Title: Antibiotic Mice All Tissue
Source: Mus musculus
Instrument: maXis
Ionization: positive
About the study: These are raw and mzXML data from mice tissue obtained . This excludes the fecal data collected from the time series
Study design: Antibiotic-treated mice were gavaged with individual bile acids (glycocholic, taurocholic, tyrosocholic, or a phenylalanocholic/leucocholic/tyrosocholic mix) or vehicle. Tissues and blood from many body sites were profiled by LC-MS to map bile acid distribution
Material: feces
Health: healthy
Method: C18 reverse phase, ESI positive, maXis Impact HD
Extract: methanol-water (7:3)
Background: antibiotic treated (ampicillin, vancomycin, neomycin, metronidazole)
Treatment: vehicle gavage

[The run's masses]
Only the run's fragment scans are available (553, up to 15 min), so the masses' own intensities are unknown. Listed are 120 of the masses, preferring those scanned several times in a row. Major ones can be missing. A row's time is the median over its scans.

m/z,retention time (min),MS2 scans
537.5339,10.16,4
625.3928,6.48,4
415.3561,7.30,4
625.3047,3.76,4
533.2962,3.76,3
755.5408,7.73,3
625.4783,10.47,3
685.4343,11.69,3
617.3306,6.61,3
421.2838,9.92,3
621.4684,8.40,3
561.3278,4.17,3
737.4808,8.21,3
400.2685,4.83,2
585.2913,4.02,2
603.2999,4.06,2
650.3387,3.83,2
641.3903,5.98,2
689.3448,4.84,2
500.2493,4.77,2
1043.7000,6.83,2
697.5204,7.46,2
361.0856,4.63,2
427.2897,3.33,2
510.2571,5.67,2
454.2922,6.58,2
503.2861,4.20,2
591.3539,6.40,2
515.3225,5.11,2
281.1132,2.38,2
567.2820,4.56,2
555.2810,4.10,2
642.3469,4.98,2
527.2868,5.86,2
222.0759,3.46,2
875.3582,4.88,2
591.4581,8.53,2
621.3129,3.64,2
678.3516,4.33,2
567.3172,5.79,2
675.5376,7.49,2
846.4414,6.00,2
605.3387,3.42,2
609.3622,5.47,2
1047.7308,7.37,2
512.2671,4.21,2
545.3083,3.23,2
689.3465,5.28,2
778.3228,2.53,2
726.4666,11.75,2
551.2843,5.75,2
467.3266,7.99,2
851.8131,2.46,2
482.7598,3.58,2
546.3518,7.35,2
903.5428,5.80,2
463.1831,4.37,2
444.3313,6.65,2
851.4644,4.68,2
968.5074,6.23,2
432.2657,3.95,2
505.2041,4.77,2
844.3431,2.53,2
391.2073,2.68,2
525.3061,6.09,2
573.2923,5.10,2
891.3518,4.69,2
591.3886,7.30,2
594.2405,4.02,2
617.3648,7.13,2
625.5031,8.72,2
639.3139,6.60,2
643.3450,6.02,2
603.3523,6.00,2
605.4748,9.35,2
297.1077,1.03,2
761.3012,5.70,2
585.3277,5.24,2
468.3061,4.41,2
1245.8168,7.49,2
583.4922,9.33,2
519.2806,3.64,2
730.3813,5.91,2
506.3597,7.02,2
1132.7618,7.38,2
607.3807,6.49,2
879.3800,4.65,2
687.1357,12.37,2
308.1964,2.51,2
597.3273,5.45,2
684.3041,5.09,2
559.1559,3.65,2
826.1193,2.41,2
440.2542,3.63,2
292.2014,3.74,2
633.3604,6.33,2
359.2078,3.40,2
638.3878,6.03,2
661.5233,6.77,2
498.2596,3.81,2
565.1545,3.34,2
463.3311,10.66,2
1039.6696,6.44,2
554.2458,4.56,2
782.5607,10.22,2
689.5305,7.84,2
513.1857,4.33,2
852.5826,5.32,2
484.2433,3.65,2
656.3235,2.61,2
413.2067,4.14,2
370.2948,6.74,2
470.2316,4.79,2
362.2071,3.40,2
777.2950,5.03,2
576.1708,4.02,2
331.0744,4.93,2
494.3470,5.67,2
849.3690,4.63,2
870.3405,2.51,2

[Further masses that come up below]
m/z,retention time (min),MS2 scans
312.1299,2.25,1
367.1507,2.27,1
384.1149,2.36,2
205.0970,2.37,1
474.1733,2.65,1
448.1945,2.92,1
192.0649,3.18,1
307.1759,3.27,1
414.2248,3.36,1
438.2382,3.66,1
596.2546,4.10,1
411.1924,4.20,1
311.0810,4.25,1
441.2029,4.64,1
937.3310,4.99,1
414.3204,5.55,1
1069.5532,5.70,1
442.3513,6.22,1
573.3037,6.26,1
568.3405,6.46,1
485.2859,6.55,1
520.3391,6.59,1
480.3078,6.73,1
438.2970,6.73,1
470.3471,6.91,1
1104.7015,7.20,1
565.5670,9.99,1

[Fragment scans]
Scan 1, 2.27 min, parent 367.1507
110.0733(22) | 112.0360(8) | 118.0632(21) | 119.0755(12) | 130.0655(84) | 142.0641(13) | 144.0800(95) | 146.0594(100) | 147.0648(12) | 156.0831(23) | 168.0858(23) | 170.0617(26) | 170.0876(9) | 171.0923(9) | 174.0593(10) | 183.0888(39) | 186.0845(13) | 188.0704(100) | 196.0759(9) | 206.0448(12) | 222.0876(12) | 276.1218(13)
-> Likely 1-beta-D-Glucopyranosyl-L-tryptophan, NC(Cc1cn(C2OC(CO)C(O)C(O)C2O)c2ccccc12)C(=O)O or a close isomer (C17H22N2O7, [M+H]+). Confidence 0.82.
Chance of each structure for C17H22N2O7 [M+H]+: 1-beta-D-Glucopyranosyl-L-tryptophan, NC(Cc1cn(C2OC(CO)C(O)C(O)C2O)c2ccccc12)C(=O)O: 0.33; Tryptophan 2-C-mannoside, NC(Cc1c(C2OC(CO)C(O)C(O)C2O)[nH]c2ccccc12)C(=O)O: 0.25; NC(Cc1c[nH]c2ccccc12)C(=O)OC1C(O)OC(CO)C(O)C1O: 0.05; O=C(O)C(Cc1c[nH]c2ccccc12)NC1OC(CO)C(O)C(O)C1O: 0.03; something else: 0.34
Peak assignments: 130.0655 = C9H8N+; 142.0641 = C10H8N+; 144.0800 = C10H10N+; 146.0594 = C9H8NO+; 168.0858 = C5H14NO5+; 183.0888 = C9H13NO3+•; 188.0704 = C11H10NO2+; 196.0759 = C13H10NO+; 206.0448 = C10H8NO4+; 222.0876 = C12H14O4+•; 276.1218 = C15H18NO4+

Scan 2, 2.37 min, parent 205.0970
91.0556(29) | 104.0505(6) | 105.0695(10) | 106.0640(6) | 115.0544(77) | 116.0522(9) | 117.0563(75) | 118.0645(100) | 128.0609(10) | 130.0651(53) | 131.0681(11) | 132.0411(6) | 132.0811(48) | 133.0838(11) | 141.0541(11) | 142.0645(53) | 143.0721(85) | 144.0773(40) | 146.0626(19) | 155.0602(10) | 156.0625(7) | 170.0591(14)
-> Level 2: Tryptophan | C11H12N2O2 | [M+H]+ | c1ccc2c(CC(N)C(=O)O)c[nH]c2c1.
Peak assignments: 105.0695 = C8H9+; 115.0544 = C9H7+; 117.0563 = C8H7N+•; 118.0645 = C8H8N+; 130.0651 = C9H8N+ indolylmethyl (quinolinium); 132.0811 = C9H10N+; 142.0645 = C10H8N+; 143.0721 = C10H9N+•; 155.0602 = C10H7N2+; 170.0591 = C11H8NO+

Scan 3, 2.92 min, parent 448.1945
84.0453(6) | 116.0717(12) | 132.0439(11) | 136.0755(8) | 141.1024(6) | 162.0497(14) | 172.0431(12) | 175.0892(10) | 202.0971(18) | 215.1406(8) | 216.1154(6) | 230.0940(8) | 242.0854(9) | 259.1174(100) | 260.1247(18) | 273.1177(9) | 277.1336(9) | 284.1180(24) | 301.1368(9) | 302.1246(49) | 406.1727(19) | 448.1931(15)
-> [M+H]+ of C19H25N7O6; best candidate, uncertain: NC1=NC2NCC(CNc3ccc(C(=O)NC(CCC(=O)O)C(=O)O)cc3)NC2C(=O)N1. This scan alone may not settle the call. Confidence 0.50.
Chance of each structure for C19H25N7O6 [M+H]+: NC1=NC2NCC(CNc3ccc(C(=O)NC(CCC(=O)O)C(=O)O)cc3)NC2C(=O)N1: 0.50; something else: 0.50
Peak assignments: 132.0439 = C8H6NO+; 136.0755 = C8H10NO+; 141.1024 = C7H13N2O+; 162.0497 = C4H8N3O4+; 202.0971 = C11H12N3O+; 260.1247 = C11H14N7O+; 273.1177 = C10H17N4O5+; 302.1246 = C14H16N5O3+; 448.1931 = C19H26N7O6+ (precursor)

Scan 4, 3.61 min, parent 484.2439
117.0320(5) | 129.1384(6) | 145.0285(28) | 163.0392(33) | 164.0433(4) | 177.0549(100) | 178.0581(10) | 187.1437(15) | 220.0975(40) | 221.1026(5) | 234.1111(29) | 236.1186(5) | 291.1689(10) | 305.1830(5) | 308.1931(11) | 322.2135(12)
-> [M+H]+ of C26H33N3O6: Caffeoyl,feruloyl-spermidine, COc1cc(C=CC(=O)NCCCCNCCCNC(=O)C=Cc2ccc(O)c(O)c2)ccc1O, or an isomer much like it. Confidence 0.94.
Chance of each structure for C26H33N3O6 [M+H]+: Caffeoyl,feruloyl-spermidine, COc1cc(C=CC(=O)NCCCCNCCCNC(=O)C=Cc2ccc(O)c(O)c2)ccc1O: 0.19; COc1cc(C=CC(=O)N(CCCCN)CCCNC(=O)C=Cc2ccc(O)c(O)c2)ccc1O (in silico): 0.03; something else: 0.78
Peak assignments: 129.1384 = C7H17N2+; 145.0285 = C9H5O2+; 163.0392 = C9H7O3+; 177.0549 = C10H9O3+; 187.1437 = C9H19N2O2+; 234.1111 = C13H16NO3+; 291.1689 = C16H23N2O3+; 322.2135 = C19H30O4+•

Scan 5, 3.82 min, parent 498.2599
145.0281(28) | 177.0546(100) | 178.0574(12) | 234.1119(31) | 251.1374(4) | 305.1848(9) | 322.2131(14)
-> [M+H]+ of Di-feruloyl-spermidine (C27H35N3O6); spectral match. COc1cc(C=CC(=O)NCCCCNCCCNC(=O)C=Cc2ccc(O)c(OC)c2)ccc1O.
Peak assignments: 145.0281 = C9H5O2+; 177.0546 = C10H9O3+ feruloyl acylium; 234.1119 = C13H16NO3+; 305.1848 = C17H25N2O3+; 322.2131 = C19H30O4+•

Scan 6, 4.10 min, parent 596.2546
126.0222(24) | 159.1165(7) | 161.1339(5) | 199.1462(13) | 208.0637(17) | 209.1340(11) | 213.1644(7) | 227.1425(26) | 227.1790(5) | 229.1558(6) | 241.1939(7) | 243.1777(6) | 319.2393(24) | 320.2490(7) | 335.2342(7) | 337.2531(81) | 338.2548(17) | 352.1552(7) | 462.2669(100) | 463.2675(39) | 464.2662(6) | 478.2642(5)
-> [M+H]+ of C26H45NO10S2; a weak lead is 3-Sulfocholyltaurine, CC(CCC(=O)NCCS(=O)(=O)O)C1CCC2C3C(O)CC4CC(OS(=O)(=O)O)CCC4(C)C3CC(O)C12C or something close to it.

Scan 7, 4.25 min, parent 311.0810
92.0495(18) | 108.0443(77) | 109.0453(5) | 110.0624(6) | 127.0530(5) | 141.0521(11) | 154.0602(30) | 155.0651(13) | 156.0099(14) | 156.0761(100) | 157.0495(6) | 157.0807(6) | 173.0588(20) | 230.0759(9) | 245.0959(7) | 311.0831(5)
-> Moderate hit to Sulfadimethoxine, c1cc(S(=O)(=O)Nc2cc(OC)nc(OC)n2)ccc1N; C12H14N4O4S as [M+H]+. The formula is firmer than the structure. Alternative with the same formula: Sulfadoxine (COc1ncnc(NS(=O)(=O)c2ccc(N)cc2)c1OC).
Peak assignments: 92.0495 = C6H6N+; 108.0443 = C6H6NO+; 127.0530 = C10H7+; 141.0521 = C5H7N3O2+•; 154.0602 = C6H8N3O2+; 156.0099 = C4H4N4OS+•; 156.0761 = C6H10N3O2+; 311.0831 = C12H15N4O4S+ (precursor)

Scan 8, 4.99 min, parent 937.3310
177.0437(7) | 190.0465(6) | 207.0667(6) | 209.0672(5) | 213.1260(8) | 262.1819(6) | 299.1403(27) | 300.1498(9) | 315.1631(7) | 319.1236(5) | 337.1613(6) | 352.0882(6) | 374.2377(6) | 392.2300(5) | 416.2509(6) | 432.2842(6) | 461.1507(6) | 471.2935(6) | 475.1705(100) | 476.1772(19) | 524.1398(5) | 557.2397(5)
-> [M+H]+ of C45H52N4O18; a weak lead is Bilirubin diglucuronide, C=CC1=C(C)C(=Cc2[nH]c(Cc3[nH]c(C=C4NC(=O)C(C)=C4C=C)c(C)c3CCC(=O)OC3OC(C(=O)O)C(O)C(O)C3O)c(CCC(=O)OC3OC(C(=O)O)C(O)C(O)C3O)c2C)NC1=O or something close to it. This scan alone may not settle the call. Confidence 0.52.
Chance of each structure for C45H52N4O18 [M+H]+: Bilirubin diglucuronide, C=CC1=C(C)C(=Cc2[nH]c(Cc3[nH]c(C=C4NC(=O)C(C)=C4C=C)c(C)c3CCC(=O)OC3OC(C(=O)O)C(O)C(O)C3O)c(CCC(=O)OC3OC(C(=O)O)C(O)C(O)C3O)c2C)NC1=O: 0.24; C=CC1=C(C)C(OC(=O)C2OC(O)C(O)C(O)C2O)=NC1=Cc1[nH]c(Cc2[nH]c(C=C3N=C(OC(=O)C4OC(O)C(O)C(O)C4O)C(C=C)=C3C)c(C)c2CCC(=O)O)c(CCC(=O)O)c1C: 0.03; something else: 0.73
Peak assignments: 207.0667 = C12H7N4+; 209.0672 = C8H9N4O3+; 213.1260 = C15H17O+; 299.1403 = C20H17N3+•; 315.1631 = C12H27O9+; 432.2842 = C24H38N3O4+; 475.1705 = C23H27N2O9+; 524.1398 = C23H26NO13+

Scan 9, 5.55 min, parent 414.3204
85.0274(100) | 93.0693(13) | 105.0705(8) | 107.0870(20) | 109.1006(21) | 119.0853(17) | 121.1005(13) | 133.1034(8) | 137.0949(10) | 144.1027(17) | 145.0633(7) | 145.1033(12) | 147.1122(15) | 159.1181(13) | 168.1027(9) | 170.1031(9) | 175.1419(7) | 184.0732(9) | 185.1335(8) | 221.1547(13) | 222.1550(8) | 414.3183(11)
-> acylcarnitine; CAR 16:1;O; C23H43NO5; [M+H]+.
Peak assignments: 85.0274 = C4H5O2+; 93.0693 = C7H9+; 105.0705 = C8H9+; 109.1006 = C8H13+; 119.0853 = C9H11+; 121.1005 = C9H13+; 137.0949 = C9H13O+; 414.3183 = C23H44NO5+ (precursor)

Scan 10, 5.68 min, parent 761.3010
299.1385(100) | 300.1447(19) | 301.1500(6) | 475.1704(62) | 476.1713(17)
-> [M+H]+ of C39H44N4O12; a weak lead is Bilirubin glucuronide, C=CC1=C(C)C(=Cc2[nH]c(Cc3[nH]c(C=C4NC(=O)C(C)=C4C=C)c(C)c3CCC(=O)O)c(CCC(=O)OC3OC(C(=O)O)C(O)C(O)C3O)c2C)NC1=O or something close to it. Confidence 0.52.
Chance of each structure for C39H44N4O12 [M+H]+: Bilirubin glucuronide, C=CC1=C(C)C(=Cc2[nH]c(Cc3[nH]c(C=C4NC(=O)C(C)=C4C=C)c(C)c3CCC(=O)O)c(CCC(=O)OC3OC(C(=O)O)C(O)C(O)C3O)c2C)NC1=O: 0.23; mono(glucosyluronic acid)bilirubin, C=CC1=C(C)C(=Cc2[nH]c(Cc3[nH]c(C=C4NC(=O)C(C)=C4C=C)c(C)c3CCC(=O)OC3OC(C(=O)O)C(O)C(O)C3O)c(CCC(=O)O)c2C)NC1=O: 0.21; C=CC1=C(C)C(=Cc2[nH]c(Cc3[nH]c(C=C4NC(=O)C(C)=C4C=C)c(C)c3CCC(=O)O)c(CCC(=O)OC3C(O)C(O)OC(C(=O)O)C3O)c2C)NC1=O: 0.03; C=CC1=C(C)C(=Cc2[nH]c(Cc3[nH]c(C=C4NC(=O)C(C)=C4C=C)c(C)c3CCC(=O)O)c(CCC(=O)OC3C(O)OC(C(=O)O)C(O)C3O)c2C)NC1=O: 0.03; something else: 0.50
Peak assignments: 299.1385 = C17H19N2O3+; 475.1704 = C23H27N2O9+

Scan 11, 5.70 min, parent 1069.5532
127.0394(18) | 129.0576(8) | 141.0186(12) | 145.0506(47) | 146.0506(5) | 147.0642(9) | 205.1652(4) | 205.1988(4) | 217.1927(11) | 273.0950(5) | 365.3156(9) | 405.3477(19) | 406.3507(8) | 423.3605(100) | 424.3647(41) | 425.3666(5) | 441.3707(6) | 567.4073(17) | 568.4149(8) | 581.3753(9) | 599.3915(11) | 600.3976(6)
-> Likely Soyasaponin bg, CC1=C(O)C(=O)CC(OC2CC(C)(C)CC3C4=CCC5C6(C)CCC(OC7OC(C(=O)O)C(O)C(O)C7OC7OC(CO)C(O)C(O)C7OC7OC(C)C(O)C(O)C7O)C(C)(CO)C6CCC5(C)C4(C)CCC23C)O1 or a close isomer (C54H84O21, [M+H]+). This scan alone may not settle the call. Confidence 0.79.
Peak assignments: 127.0394 = C6H7O3+; 141.0186 = C6H5O4+; 147.0642 = C6H11O4+; 273.0950 = C12H17O7+; 423.3605 = C30H47O+; 441.3707 = C30H49O2+; 599.3915 = C36H55O7+

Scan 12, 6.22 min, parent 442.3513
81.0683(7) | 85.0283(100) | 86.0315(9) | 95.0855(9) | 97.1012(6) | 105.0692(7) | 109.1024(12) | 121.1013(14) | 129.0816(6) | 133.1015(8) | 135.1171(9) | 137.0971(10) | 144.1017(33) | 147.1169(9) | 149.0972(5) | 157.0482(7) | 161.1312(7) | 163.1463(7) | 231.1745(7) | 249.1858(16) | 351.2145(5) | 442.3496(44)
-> Fragments are those of a acylcarnitine. Mass fits CAR 18:1;O, C25H47NO5, as [M+H]+. Only the carbons, unsaturation and extra oxygens of the chain are known.
Peak assignments: 85.0283 = C4H5O2+; 95.0855 = C7H11+; 97.1012 = C7H13+; 105.0692 = C8H9+; 121.1013 = C9H13+; 133.1015 = C10H13+; 135.1171 = C10H15+; 144.1017 = C7H14NO2+; 147.1169 = C11H15+; 157.0482 = C7H9O4+; 161.1312 = C12H17+; 231.1745 = C16H23O+; 442.3496 = C25H48NO5+ (precursor)

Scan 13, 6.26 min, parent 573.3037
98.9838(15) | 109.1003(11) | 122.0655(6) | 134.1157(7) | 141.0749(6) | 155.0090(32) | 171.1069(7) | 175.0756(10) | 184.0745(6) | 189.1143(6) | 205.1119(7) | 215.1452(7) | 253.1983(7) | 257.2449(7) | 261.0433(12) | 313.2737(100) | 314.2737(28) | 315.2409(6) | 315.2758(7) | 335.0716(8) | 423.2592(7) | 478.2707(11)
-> Probably LPI 16:0, C25H49O12P, as [M+H]+. This scan alone may not settle the call. Confidence 0.71.
Peak assignments: 98.9838 = H4O4P+; 109.1003 = C8H13+; 155.0090 = C3H8O5P+; 175.0756 = C11H11O2+; 313.2737 = C19H37O3+; 335.0716 = C9H20O11P+; 423.2592 = C20H39O9+

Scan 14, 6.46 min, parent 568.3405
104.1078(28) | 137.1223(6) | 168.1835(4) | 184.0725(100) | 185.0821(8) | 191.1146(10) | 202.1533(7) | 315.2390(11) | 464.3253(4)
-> LPC 22:6, C30H50NO7P, [M+H]+; lysophosphatidylcholine by its class-specific fragments. Double-bond position and branching are not determined.
Peak assignments: 184.0725 = C5H15NO4P+

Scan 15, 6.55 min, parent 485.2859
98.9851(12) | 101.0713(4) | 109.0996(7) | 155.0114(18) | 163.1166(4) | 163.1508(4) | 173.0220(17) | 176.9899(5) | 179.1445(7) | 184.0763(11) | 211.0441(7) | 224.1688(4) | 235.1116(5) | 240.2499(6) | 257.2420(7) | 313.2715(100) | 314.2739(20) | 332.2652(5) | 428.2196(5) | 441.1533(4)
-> Probably LPG 16:0, C22H45O9P, as [M+H]+. This scan alone may not settle the call. Confidence 0.75.
Peak assignments: 235.1116 = C17H15O+; 313.2715 = C19H37O3+

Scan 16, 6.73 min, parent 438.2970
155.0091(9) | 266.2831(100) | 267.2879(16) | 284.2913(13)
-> Tentatively the lipid LPE O-16:1 (C21H44NO6P, [M+H]+). This scan alone may not settle the call. Confidence 0.67.
Peak assignments: 155.0091 = C3H8O5P+; 266.2831 = C18H36N+

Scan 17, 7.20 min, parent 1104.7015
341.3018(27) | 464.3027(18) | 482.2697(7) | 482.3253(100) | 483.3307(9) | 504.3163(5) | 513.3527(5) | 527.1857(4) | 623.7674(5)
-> Tentatively the lipid LPC 20:4 (C28H50NO7P, [2M+NH4]+). This ion alone may not settle the call. Confidence 0.69.

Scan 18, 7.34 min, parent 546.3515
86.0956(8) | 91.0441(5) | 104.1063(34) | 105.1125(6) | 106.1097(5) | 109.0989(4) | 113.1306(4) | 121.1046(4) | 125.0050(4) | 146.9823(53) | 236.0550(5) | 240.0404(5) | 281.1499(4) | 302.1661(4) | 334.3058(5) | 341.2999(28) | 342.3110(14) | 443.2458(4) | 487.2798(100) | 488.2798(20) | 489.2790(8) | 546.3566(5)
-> Tentatively the lipid LPC 18:0 (C26H54NO7P, [M+Na]+). Confidence 0.53.
Peak assignments: 86.0956 = C5H12N+; 104.1063 = C5H14NO+; 146.9823 = C2H5NaO4P+; 334.3058 = C20H41NNaO+; 487.2798 = C23H45NaO7P+; 546.3566 = C26H54NNaO7P+ (precursor)

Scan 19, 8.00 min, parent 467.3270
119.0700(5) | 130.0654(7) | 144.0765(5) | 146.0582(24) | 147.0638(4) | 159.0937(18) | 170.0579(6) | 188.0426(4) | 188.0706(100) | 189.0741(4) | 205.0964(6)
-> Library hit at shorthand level: FA 18:2 amide of tryptophan | C29H42N2O3 | [M+H]+.
Peak assignments: 130.0654 = C9H8N+; 188.0706 = C11H10NO2+; 205.0964 = C11H13N2O2+

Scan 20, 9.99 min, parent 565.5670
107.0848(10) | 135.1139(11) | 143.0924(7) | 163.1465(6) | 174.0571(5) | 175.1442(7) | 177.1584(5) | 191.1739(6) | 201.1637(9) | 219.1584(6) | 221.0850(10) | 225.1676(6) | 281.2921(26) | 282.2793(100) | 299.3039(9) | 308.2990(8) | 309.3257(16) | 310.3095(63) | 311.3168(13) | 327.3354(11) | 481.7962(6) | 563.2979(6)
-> Likely N-[2-(hexadecanoylamino)ethyl]octadecanamide, CCCCCCCCCCCCCCCCCC(=O)NCCNC(=O)CCCCCCCCCCCCCCC or a close isomer (C36H72N2O2, [M+H]+). Confidence 0.70.
Peak assignments: 107.0848 = C8H11+; 175.1442 = C8H19N2O2+; 177.1584 = C8H21N2O2+; 191.1739 = C9H23N2O2+; 201.1637 = C15H21+; 282.2793 = C18H36NO+; 299.3039 = C18H39N2O+; 309.3257 = C20H41N2+; 310.3095 = C20H40NO+; 327.3354 = C20H43N2O+

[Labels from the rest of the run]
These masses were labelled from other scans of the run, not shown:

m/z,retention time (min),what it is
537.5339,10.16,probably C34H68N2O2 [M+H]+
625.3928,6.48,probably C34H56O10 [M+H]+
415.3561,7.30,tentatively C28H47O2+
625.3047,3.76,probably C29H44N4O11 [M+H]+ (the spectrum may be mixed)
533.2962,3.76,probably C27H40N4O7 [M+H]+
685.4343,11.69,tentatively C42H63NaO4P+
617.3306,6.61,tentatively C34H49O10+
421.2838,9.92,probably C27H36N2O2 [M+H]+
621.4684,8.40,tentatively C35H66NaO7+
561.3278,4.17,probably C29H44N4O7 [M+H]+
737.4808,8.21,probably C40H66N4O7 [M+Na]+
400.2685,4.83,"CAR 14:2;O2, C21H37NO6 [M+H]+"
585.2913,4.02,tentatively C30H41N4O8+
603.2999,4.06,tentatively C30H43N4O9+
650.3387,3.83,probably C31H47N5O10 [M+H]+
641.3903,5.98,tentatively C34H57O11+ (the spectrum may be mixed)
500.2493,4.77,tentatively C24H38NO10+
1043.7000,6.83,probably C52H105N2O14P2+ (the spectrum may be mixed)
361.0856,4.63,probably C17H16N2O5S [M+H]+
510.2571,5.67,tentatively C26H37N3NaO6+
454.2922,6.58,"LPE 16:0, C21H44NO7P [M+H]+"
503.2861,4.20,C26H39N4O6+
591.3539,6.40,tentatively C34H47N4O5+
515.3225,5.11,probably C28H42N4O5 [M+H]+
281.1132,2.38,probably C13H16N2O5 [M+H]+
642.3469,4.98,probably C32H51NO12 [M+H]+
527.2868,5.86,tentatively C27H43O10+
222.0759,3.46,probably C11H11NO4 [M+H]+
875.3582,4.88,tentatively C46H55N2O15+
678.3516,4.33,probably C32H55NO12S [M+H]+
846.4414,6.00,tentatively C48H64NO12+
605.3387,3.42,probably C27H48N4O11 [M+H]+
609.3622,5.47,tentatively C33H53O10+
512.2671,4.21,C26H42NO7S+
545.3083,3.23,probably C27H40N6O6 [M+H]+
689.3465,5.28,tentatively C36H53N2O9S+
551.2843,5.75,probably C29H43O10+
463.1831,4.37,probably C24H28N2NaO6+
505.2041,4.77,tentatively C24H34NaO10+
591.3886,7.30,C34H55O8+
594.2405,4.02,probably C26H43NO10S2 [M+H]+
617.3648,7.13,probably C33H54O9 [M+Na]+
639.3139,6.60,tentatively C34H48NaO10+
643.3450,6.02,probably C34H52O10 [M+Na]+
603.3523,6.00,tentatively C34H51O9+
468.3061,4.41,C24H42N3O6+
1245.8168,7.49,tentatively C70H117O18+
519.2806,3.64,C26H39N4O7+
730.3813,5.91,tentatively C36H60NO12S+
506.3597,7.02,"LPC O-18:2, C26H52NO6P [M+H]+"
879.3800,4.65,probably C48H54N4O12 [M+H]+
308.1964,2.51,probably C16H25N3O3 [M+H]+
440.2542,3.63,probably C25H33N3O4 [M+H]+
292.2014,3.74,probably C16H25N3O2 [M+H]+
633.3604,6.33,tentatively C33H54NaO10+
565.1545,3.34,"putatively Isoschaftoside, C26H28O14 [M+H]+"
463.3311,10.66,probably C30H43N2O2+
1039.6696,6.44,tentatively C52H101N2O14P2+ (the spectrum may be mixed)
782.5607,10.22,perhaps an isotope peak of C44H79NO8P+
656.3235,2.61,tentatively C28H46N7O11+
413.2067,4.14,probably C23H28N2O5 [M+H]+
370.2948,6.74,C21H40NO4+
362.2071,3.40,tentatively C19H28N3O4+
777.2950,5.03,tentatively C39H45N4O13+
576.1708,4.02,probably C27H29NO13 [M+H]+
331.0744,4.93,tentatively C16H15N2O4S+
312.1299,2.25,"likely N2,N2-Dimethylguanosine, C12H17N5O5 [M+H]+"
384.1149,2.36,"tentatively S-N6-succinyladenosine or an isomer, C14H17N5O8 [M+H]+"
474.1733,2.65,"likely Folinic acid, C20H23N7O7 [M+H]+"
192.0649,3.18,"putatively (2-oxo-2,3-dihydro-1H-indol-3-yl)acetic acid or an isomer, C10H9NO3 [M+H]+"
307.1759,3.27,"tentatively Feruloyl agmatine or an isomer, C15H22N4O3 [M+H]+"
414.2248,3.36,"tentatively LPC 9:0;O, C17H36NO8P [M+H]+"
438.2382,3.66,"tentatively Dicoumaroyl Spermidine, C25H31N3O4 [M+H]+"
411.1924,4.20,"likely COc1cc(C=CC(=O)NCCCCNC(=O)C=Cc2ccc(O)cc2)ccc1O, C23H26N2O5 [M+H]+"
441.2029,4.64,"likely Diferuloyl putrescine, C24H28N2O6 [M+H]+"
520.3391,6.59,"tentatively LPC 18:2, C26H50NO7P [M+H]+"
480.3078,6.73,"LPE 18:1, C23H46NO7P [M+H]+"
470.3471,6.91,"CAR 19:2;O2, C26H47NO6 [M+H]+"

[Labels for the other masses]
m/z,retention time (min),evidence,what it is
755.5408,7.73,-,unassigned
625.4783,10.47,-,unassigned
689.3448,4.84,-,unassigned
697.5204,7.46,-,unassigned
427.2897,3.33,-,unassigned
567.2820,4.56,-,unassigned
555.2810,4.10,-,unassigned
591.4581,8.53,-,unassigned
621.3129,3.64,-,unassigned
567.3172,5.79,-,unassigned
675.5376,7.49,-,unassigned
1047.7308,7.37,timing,probably [2M+H]+ of the molecule that gives 546.3518 (tentatively LPC 18:0)
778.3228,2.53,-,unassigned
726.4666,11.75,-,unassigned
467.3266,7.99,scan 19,"putatively FA 18:2 amide of tryptophan, C29H42N2O3 [M+H]+"
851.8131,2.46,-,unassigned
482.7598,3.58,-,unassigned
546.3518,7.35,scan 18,"tentatively LPC 18:0, C26H54NO7P [M+Na]+"
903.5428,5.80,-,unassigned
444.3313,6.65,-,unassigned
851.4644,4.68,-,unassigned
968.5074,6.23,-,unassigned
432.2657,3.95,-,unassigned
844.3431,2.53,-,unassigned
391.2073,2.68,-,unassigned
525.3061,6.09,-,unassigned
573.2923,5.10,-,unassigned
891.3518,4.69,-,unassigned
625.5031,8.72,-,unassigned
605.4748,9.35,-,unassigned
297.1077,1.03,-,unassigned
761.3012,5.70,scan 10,"tentatively Bilirubin glucuronide or an isomer, C39H44N4O12 [M+H]+"
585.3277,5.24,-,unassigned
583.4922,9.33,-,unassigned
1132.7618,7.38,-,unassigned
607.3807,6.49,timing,probably [M+H-H2O]+ of the molecule that gives 625.3928 (C34H56O10)
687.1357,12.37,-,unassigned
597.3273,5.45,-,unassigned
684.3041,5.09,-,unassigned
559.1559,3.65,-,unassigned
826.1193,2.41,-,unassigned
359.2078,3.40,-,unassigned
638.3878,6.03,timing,probably [M+NH4]+ of the molecule that gives 643.3450 (C34H52O10)
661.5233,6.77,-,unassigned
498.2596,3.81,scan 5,"putatively Di-feruloyl-spermidine, C27H35N3O6 [M+H]+"
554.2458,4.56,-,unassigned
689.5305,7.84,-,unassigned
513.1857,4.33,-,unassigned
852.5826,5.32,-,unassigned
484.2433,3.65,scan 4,"Caffeoyl,feruloyl-spermidine or an isomer, C26H33N3O6 [M+H]+"
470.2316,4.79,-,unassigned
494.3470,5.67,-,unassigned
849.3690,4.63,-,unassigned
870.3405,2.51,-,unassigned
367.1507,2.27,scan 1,"likely 1-beta-D-Glucopyranosyl-L-tryptophan or an isomer, C17H22N2O7 [M+H]+"
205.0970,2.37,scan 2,"putatively Tryptophan, C11H12N2O2 [M+H]+"
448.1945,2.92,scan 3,"tentatively NC1=NC2NCC(CNc3ccc(C(=O)NC(CCC(=O)O)C(=O)O)cc3)NC2C(=O)N1, C19H25N7O6 [M+H]+"
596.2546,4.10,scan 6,"tentatively 3-Sulfocholyltaurine or an isomer, C26H45NO10S2 [M+H]+"
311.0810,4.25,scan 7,"tentatively Sulfadimethoxine or an isomer, C12H14N4O4S [M+H]+, often an added standard"
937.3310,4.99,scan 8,"tentatively Bilirubin diglucuronide or an isomer, C45H52N4O18 [M+H]+"
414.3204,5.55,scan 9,"CAR 16:1;O, C23H43NO5 [M+H]+"
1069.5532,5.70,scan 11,"likely Soyasaponin bg or an isomer, C54H84O21 [M+H]+"
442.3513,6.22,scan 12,"CAR 18:1;O, C25H47NO5 [M+H]+"
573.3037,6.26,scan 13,"likely LPI 16:0, C25H49O12P [M+H]+"
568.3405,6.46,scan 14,"LPC 22:6, C30H50NO7P [M+H]+"
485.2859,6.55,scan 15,"likely LPG 16:0, C22H45O9P [M+H]+"
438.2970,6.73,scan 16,"tentatively LPE O-16:1, C21H44NO6P [M+H]+"
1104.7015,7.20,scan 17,"tentatively LPC 20:4, C28H50NO7P [2M+NH4]+"
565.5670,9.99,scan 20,"likely N-[2-(hexadecanoylamino)ethyl]octadecanamide or an isomer, C36H72N2O2 [M+H]+, usually a lab contaminant"

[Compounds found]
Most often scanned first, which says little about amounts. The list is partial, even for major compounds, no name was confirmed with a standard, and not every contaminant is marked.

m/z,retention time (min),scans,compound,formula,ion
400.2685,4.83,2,CAR 14:2;O2,C21H37NO6,[M+H]+
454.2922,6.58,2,LPE 16:0,C21H44NO7P,[M+H]+
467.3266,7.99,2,putatively FA 18:2 amide of tryptophan,C29H42N2O3,[M+H]+
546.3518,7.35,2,tentatively LPC 18:0,C26H54NO7P,[M+Na]+
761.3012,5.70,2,tentatively Bilirubin glucuronide or an isomer,C39H44N4O12,[M+H]+
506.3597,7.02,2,LPC O-18:2,C26H52NO6P,[M+H]+
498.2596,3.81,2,putatively Di-feruloyl-spermidine,C27H35N3O6,[M+H]+
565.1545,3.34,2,putatively Isoschaftoside,C26H28O14,[M+H]+
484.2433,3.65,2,"Caffeoyl,feruloyl-spermidine or an isomer",C26H33N3O6,[M+H]+
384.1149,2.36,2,tentatively S-N6-succinyladenosine or an isomer,C14H17N5O8,[M+H]+
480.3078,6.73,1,LPE 18:1,C23H46NO7P,[M+H]+
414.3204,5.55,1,CAR 16:1;O,C23H43NO5,[M+H]+
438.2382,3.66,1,tentatively Dicoumaroyl Spermidine,C25H31N3O4,[M+H]+
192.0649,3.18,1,"putatively (2-oxo-2,3-dihydro-1H-indol-3-yl)acetic acid or an isomer",C10H9NO3,[M+H]+
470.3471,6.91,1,CAR 19:2;O2,C26H47NO6,[M+H]+
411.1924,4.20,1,likely COc1cc(C=CC(=O)NCCCCNC(=O)C=Cc2ccc(O)cc2)ccc1O,C23H26N2O5,[M+H]+
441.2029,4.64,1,likely Diferuloyl putrescine,C24H28N2O6,[M+H]+
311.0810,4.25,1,"tentatively Sulfadimethoxine or an isomer, often an added standard",C12H14N4O4S,[M+H]+
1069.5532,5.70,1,likely Soyasaponin bg or an isomer,C54H84O21,[M+H]+
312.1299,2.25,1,"likely N2,N2-Dimethylguanosine",C12H17N5O5,[M+H]+
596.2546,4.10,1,tentatively 3-Sulfocholyltaurine or an isomer,C26H45NO10S2,[M+H]+
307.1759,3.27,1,tentatively Feruloyl agmatine or an isomer,C15H22N4O3,[M+H]+
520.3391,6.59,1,tentatively LPC 18:2,C26H50NO7P,[M+H]+
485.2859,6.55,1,likely LPG 16:0,C22H45O9P,[M+H]+
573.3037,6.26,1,likely LPI 16:0,C25H49O12P,[M+H]+
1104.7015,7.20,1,tentatively LPC 20:4,C28H50NO7P,[2M+NH4]+
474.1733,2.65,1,likely Folinic acid,C20H23N7O7,[M+H]+
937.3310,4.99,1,tentatively Bilirubin diglucuronide or an isomer,C45H52N4O18,[M+H]+
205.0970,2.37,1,putatively Tryptophan,C11H12N2O2,[M+H]+
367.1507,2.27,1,likely 1-beta-D-Glucopyranosyl-L-tryptophan or an isomer,C17H22N2O7,[M+H]+
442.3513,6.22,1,CAR 18:1;O,C25H47NO5,[M+H]+
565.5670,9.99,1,"likely N-[2-(hexadecanoylamino)ethyl]octadecanamide or an isomer, usually a lab contaminant",C36H72N2O2,[M+H]+
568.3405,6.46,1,LPC 22:6,C30H50NO7P,[M+H]+
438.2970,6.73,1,tentatively LPE O-16:1,C21H44NO6P,[M+H]+
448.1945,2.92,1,tentatively NC1=NC2NCC(CNc3ccc(C(=O)NC(CCC(=O)O)C(=O)O)cc3)NC2C(=O)N1,C19H25N7O6,[M+H]+
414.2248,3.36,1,tentatively LPC 9:0;O,C17H36NO8P,[M+H]+